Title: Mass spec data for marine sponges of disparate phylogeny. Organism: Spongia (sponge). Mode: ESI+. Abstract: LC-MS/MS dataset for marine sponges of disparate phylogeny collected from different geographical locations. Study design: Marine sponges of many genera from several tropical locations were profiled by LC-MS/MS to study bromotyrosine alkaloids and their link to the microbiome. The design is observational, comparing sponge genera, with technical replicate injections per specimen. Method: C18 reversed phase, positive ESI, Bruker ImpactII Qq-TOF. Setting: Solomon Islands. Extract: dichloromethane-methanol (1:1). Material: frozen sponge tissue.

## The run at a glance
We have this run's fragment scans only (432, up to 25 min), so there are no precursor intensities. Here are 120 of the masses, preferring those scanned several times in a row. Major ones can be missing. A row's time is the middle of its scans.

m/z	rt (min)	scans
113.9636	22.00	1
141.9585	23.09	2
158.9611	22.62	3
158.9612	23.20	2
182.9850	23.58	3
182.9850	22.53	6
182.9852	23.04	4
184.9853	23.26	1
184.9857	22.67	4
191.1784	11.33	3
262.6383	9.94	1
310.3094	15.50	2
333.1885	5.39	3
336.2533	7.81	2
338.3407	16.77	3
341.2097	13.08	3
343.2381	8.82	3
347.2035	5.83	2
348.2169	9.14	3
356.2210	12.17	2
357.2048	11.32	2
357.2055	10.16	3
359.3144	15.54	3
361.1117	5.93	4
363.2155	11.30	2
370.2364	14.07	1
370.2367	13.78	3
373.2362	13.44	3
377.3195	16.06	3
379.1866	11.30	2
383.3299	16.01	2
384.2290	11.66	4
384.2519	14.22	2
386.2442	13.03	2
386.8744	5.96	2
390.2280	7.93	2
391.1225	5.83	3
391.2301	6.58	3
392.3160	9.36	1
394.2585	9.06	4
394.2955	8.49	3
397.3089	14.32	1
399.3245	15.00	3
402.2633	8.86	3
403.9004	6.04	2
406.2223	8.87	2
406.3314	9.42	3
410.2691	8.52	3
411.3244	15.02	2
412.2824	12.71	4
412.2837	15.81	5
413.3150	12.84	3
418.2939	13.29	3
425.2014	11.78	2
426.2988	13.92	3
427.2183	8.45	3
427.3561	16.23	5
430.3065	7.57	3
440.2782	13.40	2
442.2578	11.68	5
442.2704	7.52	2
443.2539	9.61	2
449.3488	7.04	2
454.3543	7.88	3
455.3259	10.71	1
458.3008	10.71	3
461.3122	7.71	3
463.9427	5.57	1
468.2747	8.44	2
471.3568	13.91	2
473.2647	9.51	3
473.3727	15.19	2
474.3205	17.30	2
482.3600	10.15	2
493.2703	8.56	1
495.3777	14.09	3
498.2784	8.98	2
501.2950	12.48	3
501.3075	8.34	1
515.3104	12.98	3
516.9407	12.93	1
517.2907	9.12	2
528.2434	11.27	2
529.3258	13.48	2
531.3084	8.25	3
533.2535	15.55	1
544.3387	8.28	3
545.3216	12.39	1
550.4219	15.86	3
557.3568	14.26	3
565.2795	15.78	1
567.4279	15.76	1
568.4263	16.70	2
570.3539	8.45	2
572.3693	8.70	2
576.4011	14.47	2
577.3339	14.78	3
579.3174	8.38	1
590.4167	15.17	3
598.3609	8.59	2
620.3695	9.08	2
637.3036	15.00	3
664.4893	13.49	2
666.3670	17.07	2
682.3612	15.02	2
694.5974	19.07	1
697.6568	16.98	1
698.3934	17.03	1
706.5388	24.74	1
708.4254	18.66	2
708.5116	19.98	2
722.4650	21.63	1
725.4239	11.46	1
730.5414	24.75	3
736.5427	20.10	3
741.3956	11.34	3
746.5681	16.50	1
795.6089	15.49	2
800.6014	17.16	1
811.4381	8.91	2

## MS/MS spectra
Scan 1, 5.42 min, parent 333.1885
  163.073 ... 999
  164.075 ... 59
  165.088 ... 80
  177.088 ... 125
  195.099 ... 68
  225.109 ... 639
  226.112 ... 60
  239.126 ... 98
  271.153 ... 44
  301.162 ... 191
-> Ion C12H25N6O5+, likely [M+H]+ of C12H24N6O5; structure open. Confidence 0.98.
Assigned peaks:
  301.162 = C11H21N6O4+ (loss of CH4O)
  239.126 = C9H15N6O2+
  165.088 = C6H9N6+
  163.073 = C6H7N6+
Possible structures for C12H24N6O5 [M+H]+ (probability):
  COCN(COC)c1nc(NCO)nc(N(COC)COC)n1: 47%
  COCNc1nc(N(CO)COC)nc(N(COC)COC)n1: 30%
  not listed: 23%

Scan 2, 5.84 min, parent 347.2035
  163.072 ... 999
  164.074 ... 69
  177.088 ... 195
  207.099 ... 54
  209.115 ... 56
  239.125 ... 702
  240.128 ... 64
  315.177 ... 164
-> [M+H]+ of C13H26N6O5; best candidate, uncertain: COCNc1nc(N(COC)COC)nc(N(COC)COC)n1. Confidence 0.69. Class: Triazines.
Assigned peaks:
  315.177 = C12H23N6O4+ (loss of CH4O)
  207.099 = C7H15N2O5+
  177.088 = C7H9N6+
Possible structures for C13H26N6O5 [M+H]+ (probability):
  COCNc1nc(N(COC)COC)nc(N(COC)COC)n1: 69%
  not listed: 31%

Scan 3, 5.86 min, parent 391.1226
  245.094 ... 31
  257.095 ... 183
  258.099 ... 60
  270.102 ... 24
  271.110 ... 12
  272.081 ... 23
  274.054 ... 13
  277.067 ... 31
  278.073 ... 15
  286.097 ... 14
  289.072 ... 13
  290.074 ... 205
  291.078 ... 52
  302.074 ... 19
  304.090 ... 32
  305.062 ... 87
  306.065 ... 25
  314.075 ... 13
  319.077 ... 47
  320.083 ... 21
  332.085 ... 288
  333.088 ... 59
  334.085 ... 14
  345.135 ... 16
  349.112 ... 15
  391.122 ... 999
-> [M+H]+ of C21H18N4O2S; best candidate, uncertain: Shermilamine B, CC(=O)NCCc1c2c(c3nccc4c3c1Nc1ccccc1-4)N=C(O)CS2. Confidence 0.53.
Assigned peaks:
  391.122 = C21H19N4O2S+ (precursor)
  349.112 = C19H17N4OS+ (loss of C2H2O)
  345.135 = C20H17N4O2+ (loss of CH2S)
  332.085 = C19H14N3OS+ (loss of C2H5NO)
  314.075 = C19H12N3S+ (loss of C2H7NO2)
  305.062 = C19H13O2S+ (loss of C2H6N4)
  304.090 = C18H14N3S+ (loss of C3H5NO2)
  302.074 = C18H12N3S+ (loss of C3H7NO2)
  290.074 = C17H12N3S+
  289.072 = C16H9N4O2+
  286.097 = C18H12N3O+
  277.067 = C18H13OS+
  272.081 = C17H10N3O+
  270.102 = C18H12N3+
  257.095 = C19H13O+
Possible structures for C21H18N4O2S [M+H]+ (probability):
  Shermilamine B, CC(=O)NCCc1c2c(c3nccc4c3c1Nc1ccccc1-4)N=C(O)CS2: 53%
  not listed: 47%

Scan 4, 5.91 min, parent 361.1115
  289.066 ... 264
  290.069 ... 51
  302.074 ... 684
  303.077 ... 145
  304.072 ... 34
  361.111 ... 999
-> [M+H]+ of C20H16N4OS; a weak lead is Kuanoniamine D, CC(=O)NCCc1c2c3c(ccnc3c3ncsc13)-c1ccccc1N2 or something close to it. Confidence 0.51. Class: Quinolines and derivatives.
Assigned peaks:
  361.111 = C20H17N4OS+ (precursor)
  302.074 = C18H12N3S+ (loss of C2H5NO)
Possible structures for C20H16N4OS [M+H]+ (probability):
  Kuanoniamine D, CC(=O)NCCc1c2c3c(ccnc3c3ncsc13)-c1ccccc1N2: 40%
  CC(=O)NCCc1c2c3c(ccnc3c3scnc13)-c1ccccc1N2 (in silico): 4%
  not listed: 56%

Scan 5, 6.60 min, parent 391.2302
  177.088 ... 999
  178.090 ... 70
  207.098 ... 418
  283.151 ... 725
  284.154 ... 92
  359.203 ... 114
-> [M+H]+, C15H30N6O6, c1(N(COC)COC)nc(N(COC)COC)nc(N(COC)COC)n1, Hexa(methoxymethyl)melamine [level 2] Regioisomers cannot be ruled out by MS2.
Assigned peaks:
  359.203 = C14H27N6O5+ (loss of CH4O)

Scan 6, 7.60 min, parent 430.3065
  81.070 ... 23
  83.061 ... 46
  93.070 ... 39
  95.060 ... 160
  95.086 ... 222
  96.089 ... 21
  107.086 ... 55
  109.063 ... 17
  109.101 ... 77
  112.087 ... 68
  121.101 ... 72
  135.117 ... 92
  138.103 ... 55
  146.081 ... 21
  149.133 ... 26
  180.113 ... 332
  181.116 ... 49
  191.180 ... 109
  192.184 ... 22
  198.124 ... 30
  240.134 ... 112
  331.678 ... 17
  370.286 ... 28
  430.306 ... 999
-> Ion C25H40N3O3+, likely [M+H]+ of C25H39N3O3; structure open. Confidence 0.83.
Assigned peaks:
  430.306 = C25H40N3O3+ (precursor)
  370.286 = C23H36N3O+ (loss of C2H4O2)
  240.134 = C11H18N3O3+
  198.124 = C9H16N3O2+
  180.113 = C9H14N3O+
  149.133 = C11H17+
  146.081 = C6H12NO3+
  138.103 = C7H12N3+
  112.087 = C5H10N3+
  109.101 = C8H13+
  107.086 = C8H11+
  95.086 = C7H11+
  95.060 = C5H7N2+
  93.070 = C7H9+
  83.061 = C4H7N2+
  81.070 = C6H9+

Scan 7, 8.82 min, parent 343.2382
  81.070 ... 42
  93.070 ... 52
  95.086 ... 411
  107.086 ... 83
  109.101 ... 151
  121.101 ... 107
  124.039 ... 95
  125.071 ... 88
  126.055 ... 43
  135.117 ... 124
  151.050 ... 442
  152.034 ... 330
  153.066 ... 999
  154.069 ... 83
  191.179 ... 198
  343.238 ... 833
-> Ion C21H31N2O2+, likely [M+H]+ of C21H30N2O2; structure open. Confidence 0.74.
Assigned peaks:
  343.238 = C21H31N2O2+ (precursor)
  153.066 = C7H9N2O2+
  151.050 = C7H7N2O2+
  126.055 = C6H8NO2+
  125.071 = C6H9N2O+
  124.039 = C6H6NO2+
  109.101 = C8H13+
  107.086 = C8H11+
  95.086 = C7H11+
  93.070 = C7H9+
  81.070 = C6H9+
Possible structures for C21H30N2O2 [M+H]+ (probability):
  C=C1CCCC2C1(C)CCC(C)C2(C)CC1=C(N)C(=O)C=C(N)C1=O: 46%
  not listed: 54%

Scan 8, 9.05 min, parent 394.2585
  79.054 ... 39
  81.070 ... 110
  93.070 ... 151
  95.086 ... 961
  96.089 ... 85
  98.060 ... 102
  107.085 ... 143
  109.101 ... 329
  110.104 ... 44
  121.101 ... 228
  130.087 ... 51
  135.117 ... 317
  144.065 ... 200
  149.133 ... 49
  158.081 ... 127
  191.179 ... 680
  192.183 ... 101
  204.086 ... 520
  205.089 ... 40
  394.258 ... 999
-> Ion C22H36NO5+, likely [M+H]+ of C22H35NO5; structure open. Confidence 0.86.
Assigned peaks:
  394.258 = C22H36NO5+ (precursor)
  204.086 = C8H14NO5+
  158.081 = C7H12NO3+
  149.133 = C11H17+
  144.065 = C6H10NO3+
  130.087 = C6H12NO2+
  109.101 = C8H13+
  107.085 = C8H11+
  98.060 = C5H8NO+
  95.086 = C7H11+
  93.070 = C7H9+
  81.070 = C6H9+
  79.054 = C6H7+

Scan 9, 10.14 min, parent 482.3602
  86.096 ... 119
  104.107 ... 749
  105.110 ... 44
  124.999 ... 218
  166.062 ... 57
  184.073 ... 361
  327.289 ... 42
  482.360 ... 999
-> LPC O-16:0, C24H52NO6P, [M+H]+ (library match).
Assigned peaks:
  482.360 = C24H53NO6P+ (precursor)
  184.073 = C5H15NO4P+
  166.062 = C5H13NO3P+
  124.999 = C2H6O4P+
  104.107 = C5H14NO+
  86.096 = C5H12N+

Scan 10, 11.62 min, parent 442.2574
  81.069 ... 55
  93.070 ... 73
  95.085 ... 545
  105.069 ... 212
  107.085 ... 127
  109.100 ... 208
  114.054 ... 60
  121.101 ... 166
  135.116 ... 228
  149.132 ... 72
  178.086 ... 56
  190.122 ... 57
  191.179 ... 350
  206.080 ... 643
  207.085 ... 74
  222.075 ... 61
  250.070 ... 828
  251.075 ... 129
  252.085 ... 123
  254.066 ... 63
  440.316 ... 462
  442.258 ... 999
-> Ion C26H36NO5+, likely [M+H]+ of C26H35NO5; structure open. Confidence 0.77.
Assigned peaks:
  442.258 = C26H36NO5+ (precursor)
  252.085 = C12H14NO5+
  250.070 = C12H12NO5+
  222.075 = C11H12NO4+
  206.080 = C11H12NO3+
  190.122 = C12H16NO+
  178.086 = C10H12NO2+
  149.132 = C11H17+
  114.054 = C5H8NO2+
  109.100 = C8H13+
  107.085 = C8H11+
  105.069 = C8H9+
  95.085 = C7H11+
  93.070 = C7H9+
  81.069 = C6H9+
Possible structures for C26H35NO5 [M+H]+ (probability):
  CC1=CCCC2C1(C)CCC(C)C2(C)CC1=C(O)C(=O)C=C(N2CCCC2C(=O)O)C1=O (in silico): 19%
  not listed: 81%

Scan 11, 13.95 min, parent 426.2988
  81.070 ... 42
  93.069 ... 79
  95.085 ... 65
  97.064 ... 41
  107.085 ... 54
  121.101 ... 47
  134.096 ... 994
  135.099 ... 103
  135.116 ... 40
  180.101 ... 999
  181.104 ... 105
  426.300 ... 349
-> Ion C27H40NO3+, likely [M+H]+ of C27H39NO3; structure open. Confidence 0.90.
Assigned peaks:
  426.300 = C27H40NO3+ (precursor)
  180.101 = C10H14NO2+
  134.096 = C9H12N+
  107.085 = C8H11+
  97.064 = C6H9O+
  95.085 = C7H11+
  93.069 = C7H9+
  81.070 = C6H9+
Possible structures for C27H39NO3 [M+H]+ (probability):
  Spongidepsin, C#CCCCC1CC(C)CCC(C)CC(C)C(=O)N(C)C(Cc2ccccc2)C(=O)O1: 44%
  not listed: 56%

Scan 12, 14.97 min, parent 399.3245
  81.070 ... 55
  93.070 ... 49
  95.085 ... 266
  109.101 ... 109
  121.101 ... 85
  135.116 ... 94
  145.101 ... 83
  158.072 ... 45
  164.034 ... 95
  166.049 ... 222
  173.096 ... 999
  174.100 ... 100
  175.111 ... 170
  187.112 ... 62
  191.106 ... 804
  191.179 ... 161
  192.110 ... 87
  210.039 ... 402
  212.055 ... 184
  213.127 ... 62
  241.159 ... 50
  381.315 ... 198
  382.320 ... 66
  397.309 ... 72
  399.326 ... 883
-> Ion C27H43O2+, likely [M+H]+ of C27H42O2; structure open. Confidence 0.92. Class: Steroids and steroid derivatives.
Assigned peaks:
  399.326 = C27H43O2+ (precursor)
  381.315 = C27H41O+ (loss of H2O)
  241.159 = C17H21O+
  213.127 = C15H17O+
  191.106 = C12H15O2+
  187.112 = C13H15O+
  175.111 = C12H15O+
  173.096 = C12H13O+
  145.101 = C11H13+
  109.101 = C8H13+
  95.085 = C7H11+
  93.070 = C7H9+
  81.070 = C6H9+
Possible structures for C27H42O2 [M+H]+ (probability):
  CC(C)CCCC(C)C1CCC2C3=C(CCC21C)C1(C)CCC(O)CC1=CC3=O: 11%
  CC1=C(C=CC2=CCCC3(C)C2CCC3C(C)CCCC(C)C)CC(O)CC1=O: 3%
  not listed: 86%

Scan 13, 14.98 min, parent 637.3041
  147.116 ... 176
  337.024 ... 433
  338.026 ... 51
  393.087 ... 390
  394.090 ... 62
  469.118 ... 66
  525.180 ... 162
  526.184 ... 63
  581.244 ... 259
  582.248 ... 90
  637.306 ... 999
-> Ion C33H51O8P2+, likely [M+H]+ of C33H50O8P2; structure open. Confidence 0.79.
Assigned peaks:
  637.306 = C33H51O8P2+ (precursor)
  581.244 = C29H43O8P2+ (loss of C4H8)
  525.180 = C25H35O8P2+
  469.118 = C21H27O8P2+
  393.087 = C15H23O8P2+
  147.116 = C11H15+
Possible structures for C33H50O8P2 [M+H]+ (probability):
  CC(C)(C)c1ccc(OP2(=O)OCC3(CO2)COP(=O)(Oc2ccc(C(C)(C)C)cc2C(C)(C)C)OC3)c(C(C)(C)C)c1: 48%
  not listed: 52%

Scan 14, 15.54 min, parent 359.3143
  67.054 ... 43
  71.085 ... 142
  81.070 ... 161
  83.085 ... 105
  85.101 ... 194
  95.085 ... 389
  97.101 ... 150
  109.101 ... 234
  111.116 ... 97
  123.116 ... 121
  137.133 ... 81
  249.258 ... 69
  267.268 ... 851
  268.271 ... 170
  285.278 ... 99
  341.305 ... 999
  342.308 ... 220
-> [M+H]+ of C21H42O4. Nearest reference: MG 18:0; the fit is partial.
Assigned peaks:
  341.305 = C21H41O3+ (loss of H2O)
  285.278 = C18H37O2+ (loss of C3H6O2)
  267.268 = C18H35O+ (loss of C3H8O3)
  249.258 = C18H33+
  137.133 = C10H17+
  123.116 = C9H15+
  111.116 = C8H15+
  109.101 = C8H13+
  97.101 = C7H13+
  95.085 = C7H11+
  85.101 = C6H13+
  83.085 = C6H11+
  81.070 = C6H9+
  71.085 = C5H11+
  67.054 = C5H7+

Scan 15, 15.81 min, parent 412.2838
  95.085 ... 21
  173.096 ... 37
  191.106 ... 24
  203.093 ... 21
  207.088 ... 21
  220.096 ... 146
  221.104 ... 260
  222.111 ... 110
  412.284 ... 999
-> Ion C26H38NO3+, likely [M+H]+ of C26H37NO3; structure open. Confidence 0.78.
Assigned peaks:
  412.284 = C26H38NO3+ (precursor)
  222.111 = C12H16NO3+
  220.096 = C12H14NO3+
  191.106 = C12H15O2+
  173.096 = C12H13O+
  95.085 = C7H11+
Possible structures for C26H37NO3 [M+H]+ (probability):
  C=C1CCCC2C1(C)CCC(C)C2(C)CC1=C(O)C(N2CCCCC2)=CC(=O)C1=O (in silico): 17%
  not listed: 83%

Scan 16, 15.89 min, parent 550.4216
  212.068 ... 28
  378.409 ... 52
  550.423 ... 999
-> Tentatively the lipid LPE O-24:1 (C29H60NO6P, [M+H]+). A better scan would help confirm this. Confidence 0.58.
Assigned peaks:
  550.423 = C29H61NO6P+ (precursor)
  378.409 = C26H52N+
  212.068 = C6H15NO5P+

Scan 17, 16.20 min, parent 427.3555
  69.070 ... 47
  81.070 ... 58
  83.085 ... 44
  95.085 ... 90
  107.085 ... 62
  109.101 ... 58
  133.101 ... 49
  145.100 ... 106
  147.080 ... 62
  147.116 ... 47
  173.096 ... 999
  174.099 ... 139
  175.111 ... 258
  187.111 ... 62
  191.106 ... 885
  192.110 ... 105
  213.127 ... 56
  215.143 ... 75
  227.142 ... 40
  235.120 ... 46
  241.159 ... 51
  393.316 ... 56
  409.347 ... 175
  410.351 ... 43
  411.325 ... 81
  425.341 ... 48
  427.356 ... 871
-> Ion C29H47O2+, likely [M+H]+ of C29H46O2; structure open. Confidence 0.96. Class: Steroids and steroid derivatives.
Assigned peaks:
  427.356 = C29H47O2+ (precursor)
  411.325 = C28H43O2+ (loss of CH4)
  409.347 = C29H45O+ (loss of H2O)
  393.316 = C28H41O+
  241.159 = C17H21O+
  227.142 = C16H19O+
  215.143 = C15H19O+
  213.127 = C15H17O+
  191.106 = C12H15O2+
  187.111 = C13H15O+
  175.111 = C12H15O+
  173.096 = C12H13O+
  147.116 = C11H15+
  147.080 = C10H11O+
  145.100 = C11H13+
  133.101 = C10H13+
  109.101 = C8H13+
  107.085 = C8H11+
  95.085 = C7H11+
  83.085 = C6H11+
  81.070 = C6H9+
  69.070 = C5H9+
Possible structures for C29H46O2 [M+H]+ (probability):
  CCC(CCC(C)C1CCC2C3=C(CCC21C)C1(C)CCC(O)CC1=CC3=O)C(C)C: 31%
  not listed: 69%

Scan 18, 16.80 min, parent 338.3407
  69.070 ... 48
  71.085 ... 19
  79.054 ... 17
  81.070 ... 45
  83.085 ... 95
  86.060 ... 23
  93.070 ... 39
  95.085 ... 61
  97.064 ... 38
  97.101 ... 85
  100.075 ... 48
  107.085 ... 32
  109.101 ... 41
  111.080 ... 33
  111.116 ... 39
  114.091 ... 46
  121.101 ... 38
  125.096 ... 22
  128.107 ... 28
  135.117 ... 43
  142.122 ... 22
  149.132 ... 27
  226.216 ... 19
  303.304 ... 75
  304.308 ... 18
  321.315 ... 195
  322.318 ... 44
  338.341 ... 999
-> Ion C22H44NO+, likely [M+H]+ of C22H43NO; structure open. Confidence 0.98.
Assigned peaks:
  338.341 = C22H44NO+ (precursor)
  321.315 = C22H41O+ (loss of NH3)
  303.304 = C22H39+ (loss of H2O + NH3)
  226.216 = C14H28NO+
  149.132 = C11H17+
  142.122 = C8H16NO+
  128.107 = C7H14NO+
  125.096 = C8H13O+
  114.091 = C6H12NO+
  111.116 = C8H15+
  111.080 = C7H11O+
  109.101 = C8H13+
  107.085 = C8H11+
  100.075 = C5H10NO+
  97.101 = C7H13+
  97.064 = C6H9O+
  95.085 = C7H11+
  93.070 = C7H9+
  86.060 = C4H8NO+
  83.085 = C6H11+
  81.070 = C6H9+
  79.054 = C6H7+
  71.085 = C5H11+
  69.070 = C5H9+

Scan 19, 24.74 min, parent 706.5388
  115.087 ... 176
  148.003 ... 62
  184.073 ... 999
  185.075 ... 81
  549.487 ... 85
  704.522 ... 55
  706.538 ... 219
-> Level 3: PC 30:0 | C38H76NO8P | [M+H]+.
Assigned peaks:
  706.538 = C38H77NO8P+ (precursor)
  549.487 = C35H65O4+
  184.073 = C5H15NO4P+

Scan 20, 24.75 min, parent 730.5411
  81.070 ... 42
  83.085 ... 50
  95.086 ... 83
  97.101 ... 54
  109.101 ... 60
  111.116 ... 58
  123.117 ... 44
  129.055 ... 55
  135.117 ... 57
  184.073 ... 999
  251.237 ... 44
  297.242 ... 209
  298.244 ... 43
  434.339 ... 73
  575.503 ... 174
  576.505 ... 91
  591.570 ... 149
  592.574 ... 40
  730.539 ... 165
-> PC 32:2, C40H76NO8P, [M+H]+; phosphatidylcholine by its class-specific fragments.
Assigned peaks:
  730.539 = C40H77NO8P+ (precursor)
  591.570 = C39H75O3+
  575.503 = C37H67O4+
  434.339 = C23H49NO4P+
  297.242 = C18H33O3+
  251.237 = C17H31O+
  184.073 = C5H15NO4P+
  129.055 = C6H9O3+
  123.117 = C9H15+
  111.116 = C8H15+
  109.101 = C8H13+
  97.101 = C7H13+
  95.086 = C7H11+
  83.085 = C6H11+
  81.070 = C6H9+

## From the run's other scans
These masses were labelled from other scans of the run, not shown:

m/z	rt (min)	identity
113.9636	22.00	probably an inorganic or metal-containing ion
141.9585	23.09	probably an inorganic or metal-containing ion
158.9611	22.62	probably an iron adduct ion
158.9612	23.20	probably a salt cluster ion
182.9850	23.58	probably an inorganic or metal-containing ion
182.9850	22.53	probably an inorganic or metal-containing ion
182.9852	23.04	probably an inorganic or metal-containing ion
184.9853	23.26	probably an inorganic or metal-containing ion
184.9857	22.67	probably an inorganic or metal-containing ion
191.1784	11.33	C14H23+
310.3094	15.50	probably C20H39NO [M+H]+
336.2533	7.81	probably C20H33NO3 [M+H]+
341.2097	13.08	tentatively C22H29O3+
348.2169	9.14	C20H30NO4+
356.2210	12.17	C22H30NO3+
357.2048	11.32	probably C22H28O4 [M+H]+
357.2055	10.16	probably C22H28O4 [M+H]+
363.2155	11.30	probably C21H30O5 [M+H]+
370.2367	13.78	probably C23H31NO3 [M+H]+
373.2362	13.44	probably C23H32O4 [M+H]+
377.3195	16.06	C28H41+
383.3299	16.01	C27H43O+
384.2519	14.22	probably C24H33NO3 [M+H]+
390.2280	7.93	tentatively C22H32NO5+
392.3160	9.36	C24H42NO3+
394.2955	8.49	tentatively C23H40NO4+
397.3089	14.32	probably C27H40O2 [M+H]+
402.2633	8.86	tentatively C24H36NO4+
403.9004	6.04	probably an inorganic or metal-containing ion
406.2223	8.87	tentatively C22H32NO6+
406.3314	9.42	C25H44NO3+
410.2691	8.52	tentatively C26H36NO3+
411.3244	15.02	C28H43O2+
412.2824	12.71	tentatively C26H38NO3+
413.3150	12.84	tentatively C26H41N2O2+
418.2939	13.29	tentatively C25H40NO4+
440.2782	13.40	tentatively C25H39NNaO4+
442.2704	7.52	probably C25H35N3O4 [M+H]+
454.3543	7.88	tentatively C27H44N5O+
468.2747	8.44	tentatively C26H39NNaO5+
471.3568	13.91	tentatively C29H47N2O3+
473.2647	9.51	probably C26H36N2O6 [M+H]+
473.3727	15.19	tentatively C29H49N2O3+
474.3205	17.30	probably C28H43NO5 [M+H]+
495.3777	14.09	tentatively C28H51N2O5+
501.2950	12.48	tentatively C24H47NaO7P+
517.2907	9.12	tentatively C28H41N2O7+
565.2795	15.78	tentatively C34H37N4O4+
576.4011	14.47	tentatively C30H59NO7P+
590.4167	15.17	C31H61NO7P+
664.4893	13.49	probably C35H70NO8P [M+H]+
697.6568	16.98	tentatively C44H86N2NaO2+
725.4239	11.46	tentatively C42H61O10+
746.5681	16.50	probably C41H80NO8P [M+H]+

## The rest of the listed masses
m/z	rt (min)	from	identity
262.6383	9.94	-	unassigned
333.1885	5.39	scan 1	probably C12H24N6O5 [M+H]+
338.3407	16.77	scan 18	probably C22H43NO [M+H]+
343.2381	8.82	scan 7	probably C21H30N2O2 [M+H]+
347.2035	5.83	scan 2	tentatively COCNc1nc(N(COC)COC)nc(N(COC)COC)n1, C13H26N6O5 [M+H]+, usually a lab contaminant
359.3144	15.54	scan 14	tentatively MG 18:0 or an isomer, C21H42O4 [M+H]+
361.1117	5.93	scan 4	tentatively Kuanoniamine D or an isomer, C20H16N4OS [M+H]+
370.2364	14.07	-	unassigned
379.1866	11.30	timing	probably [M+Na]+ of the molecule that gives 357.2048 (C22H28O4)
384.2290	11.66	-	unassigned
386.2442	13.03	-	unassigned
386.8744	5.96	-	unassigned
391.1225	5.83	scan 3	tentatively Shermilamine B, C21H18N4O2S [M+H]+
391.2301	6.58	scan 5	putatively Hexa(methoxymethyl)melamine, C15H30N6O6 [M+H]+, usually a lab contaminant
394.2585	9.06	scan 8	probably C22H35NO5 [M+H]+
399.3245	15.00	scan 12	probably C27H42O2 [M+H]+
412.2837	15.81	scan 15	probably C26H37NO3 [M+H]+
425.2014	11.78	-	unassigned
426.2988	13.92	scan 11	probably C27H39NO3 [M+H]+
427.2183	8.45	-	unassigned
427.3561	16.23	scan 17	probably C29H46O2 [M+H]+
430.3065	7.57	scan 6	probably C25H39N3O3 [M+H]+
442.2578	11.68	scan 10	probably C26H35NO5 [M+H]+
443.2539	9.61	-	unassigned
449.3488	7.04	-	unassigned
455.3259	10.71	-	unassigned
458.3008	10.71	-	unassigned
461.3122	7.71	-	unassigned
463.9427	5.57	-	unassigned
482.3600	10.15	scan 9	putatively LPC O-16:0, C24H52NO6P [M+H]+
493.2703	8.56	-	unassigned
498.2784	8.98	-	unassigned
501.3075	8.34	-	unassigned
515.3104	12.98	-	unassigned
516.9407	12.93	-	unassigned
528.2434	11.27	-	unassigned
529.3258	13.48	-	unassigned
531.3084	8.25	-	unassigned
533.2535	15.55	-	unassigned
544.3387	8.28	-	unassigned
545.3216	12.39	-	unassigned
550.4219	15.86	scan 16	tentatively LPE O-24:1, C29H60NO6P [M+H]+
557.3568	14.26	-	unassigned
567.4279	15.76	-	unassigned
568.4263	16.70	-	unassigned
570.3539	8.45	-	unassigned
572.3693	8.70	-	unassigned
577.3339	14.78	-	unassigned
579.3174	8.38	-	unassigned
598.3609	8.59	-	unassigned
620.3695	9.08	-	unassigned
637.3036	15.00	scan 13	probably C33H50O8P2 [M+H]+
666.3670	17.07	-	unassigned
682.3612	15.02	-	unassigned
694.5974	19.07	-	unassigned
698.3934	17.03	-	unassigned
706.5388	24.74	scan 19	PC 30:0, C38H76NO8P [M+H]+
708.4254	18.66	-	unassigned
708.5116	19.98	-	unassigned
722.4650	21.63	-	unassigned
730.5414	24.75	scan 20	PC 32:2, C40H76NO8P [M+H]+
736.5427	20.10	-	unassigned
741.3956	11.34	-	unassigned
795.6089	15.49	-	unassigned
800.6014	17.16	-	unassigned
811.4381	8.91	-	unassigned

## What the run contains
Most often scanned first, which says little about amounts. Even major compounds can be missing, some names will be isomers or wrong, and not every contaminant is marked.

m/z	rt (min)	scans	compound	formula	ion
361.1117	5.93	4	tentatively Kuanoniamine D or an isomer	C20H16N4OS	[M+H]+
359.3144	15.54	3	tentatively MG 18:0 or an isomer	C21H42O4	[M+H]+
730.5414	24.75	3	PC 32:2	C40H76NO8P	[M+H]+
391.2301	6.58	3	putatively Hexa(methoxymethyl)melamine, usually a lab contaminant	C15H30N6O6	[M+H]+
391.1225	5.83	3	tentatively Shermilamine B	C21H18N4O2S	[M+H]+
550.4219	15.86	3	tentatively LPE O-24:1	C29H60NO6P	[M+H]+
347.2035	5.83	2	tentatively COCNc1nc(N(COC)COC)nc(N(COC)COC)n1, usually a lab contaminant	C13H26N6O5	[M+H]+
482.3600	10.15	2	putatively LPC O-16:0	C24H52NO6P	[M+H]+
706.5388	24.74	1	PC 30:0	C38H76NO8P	[M+H]+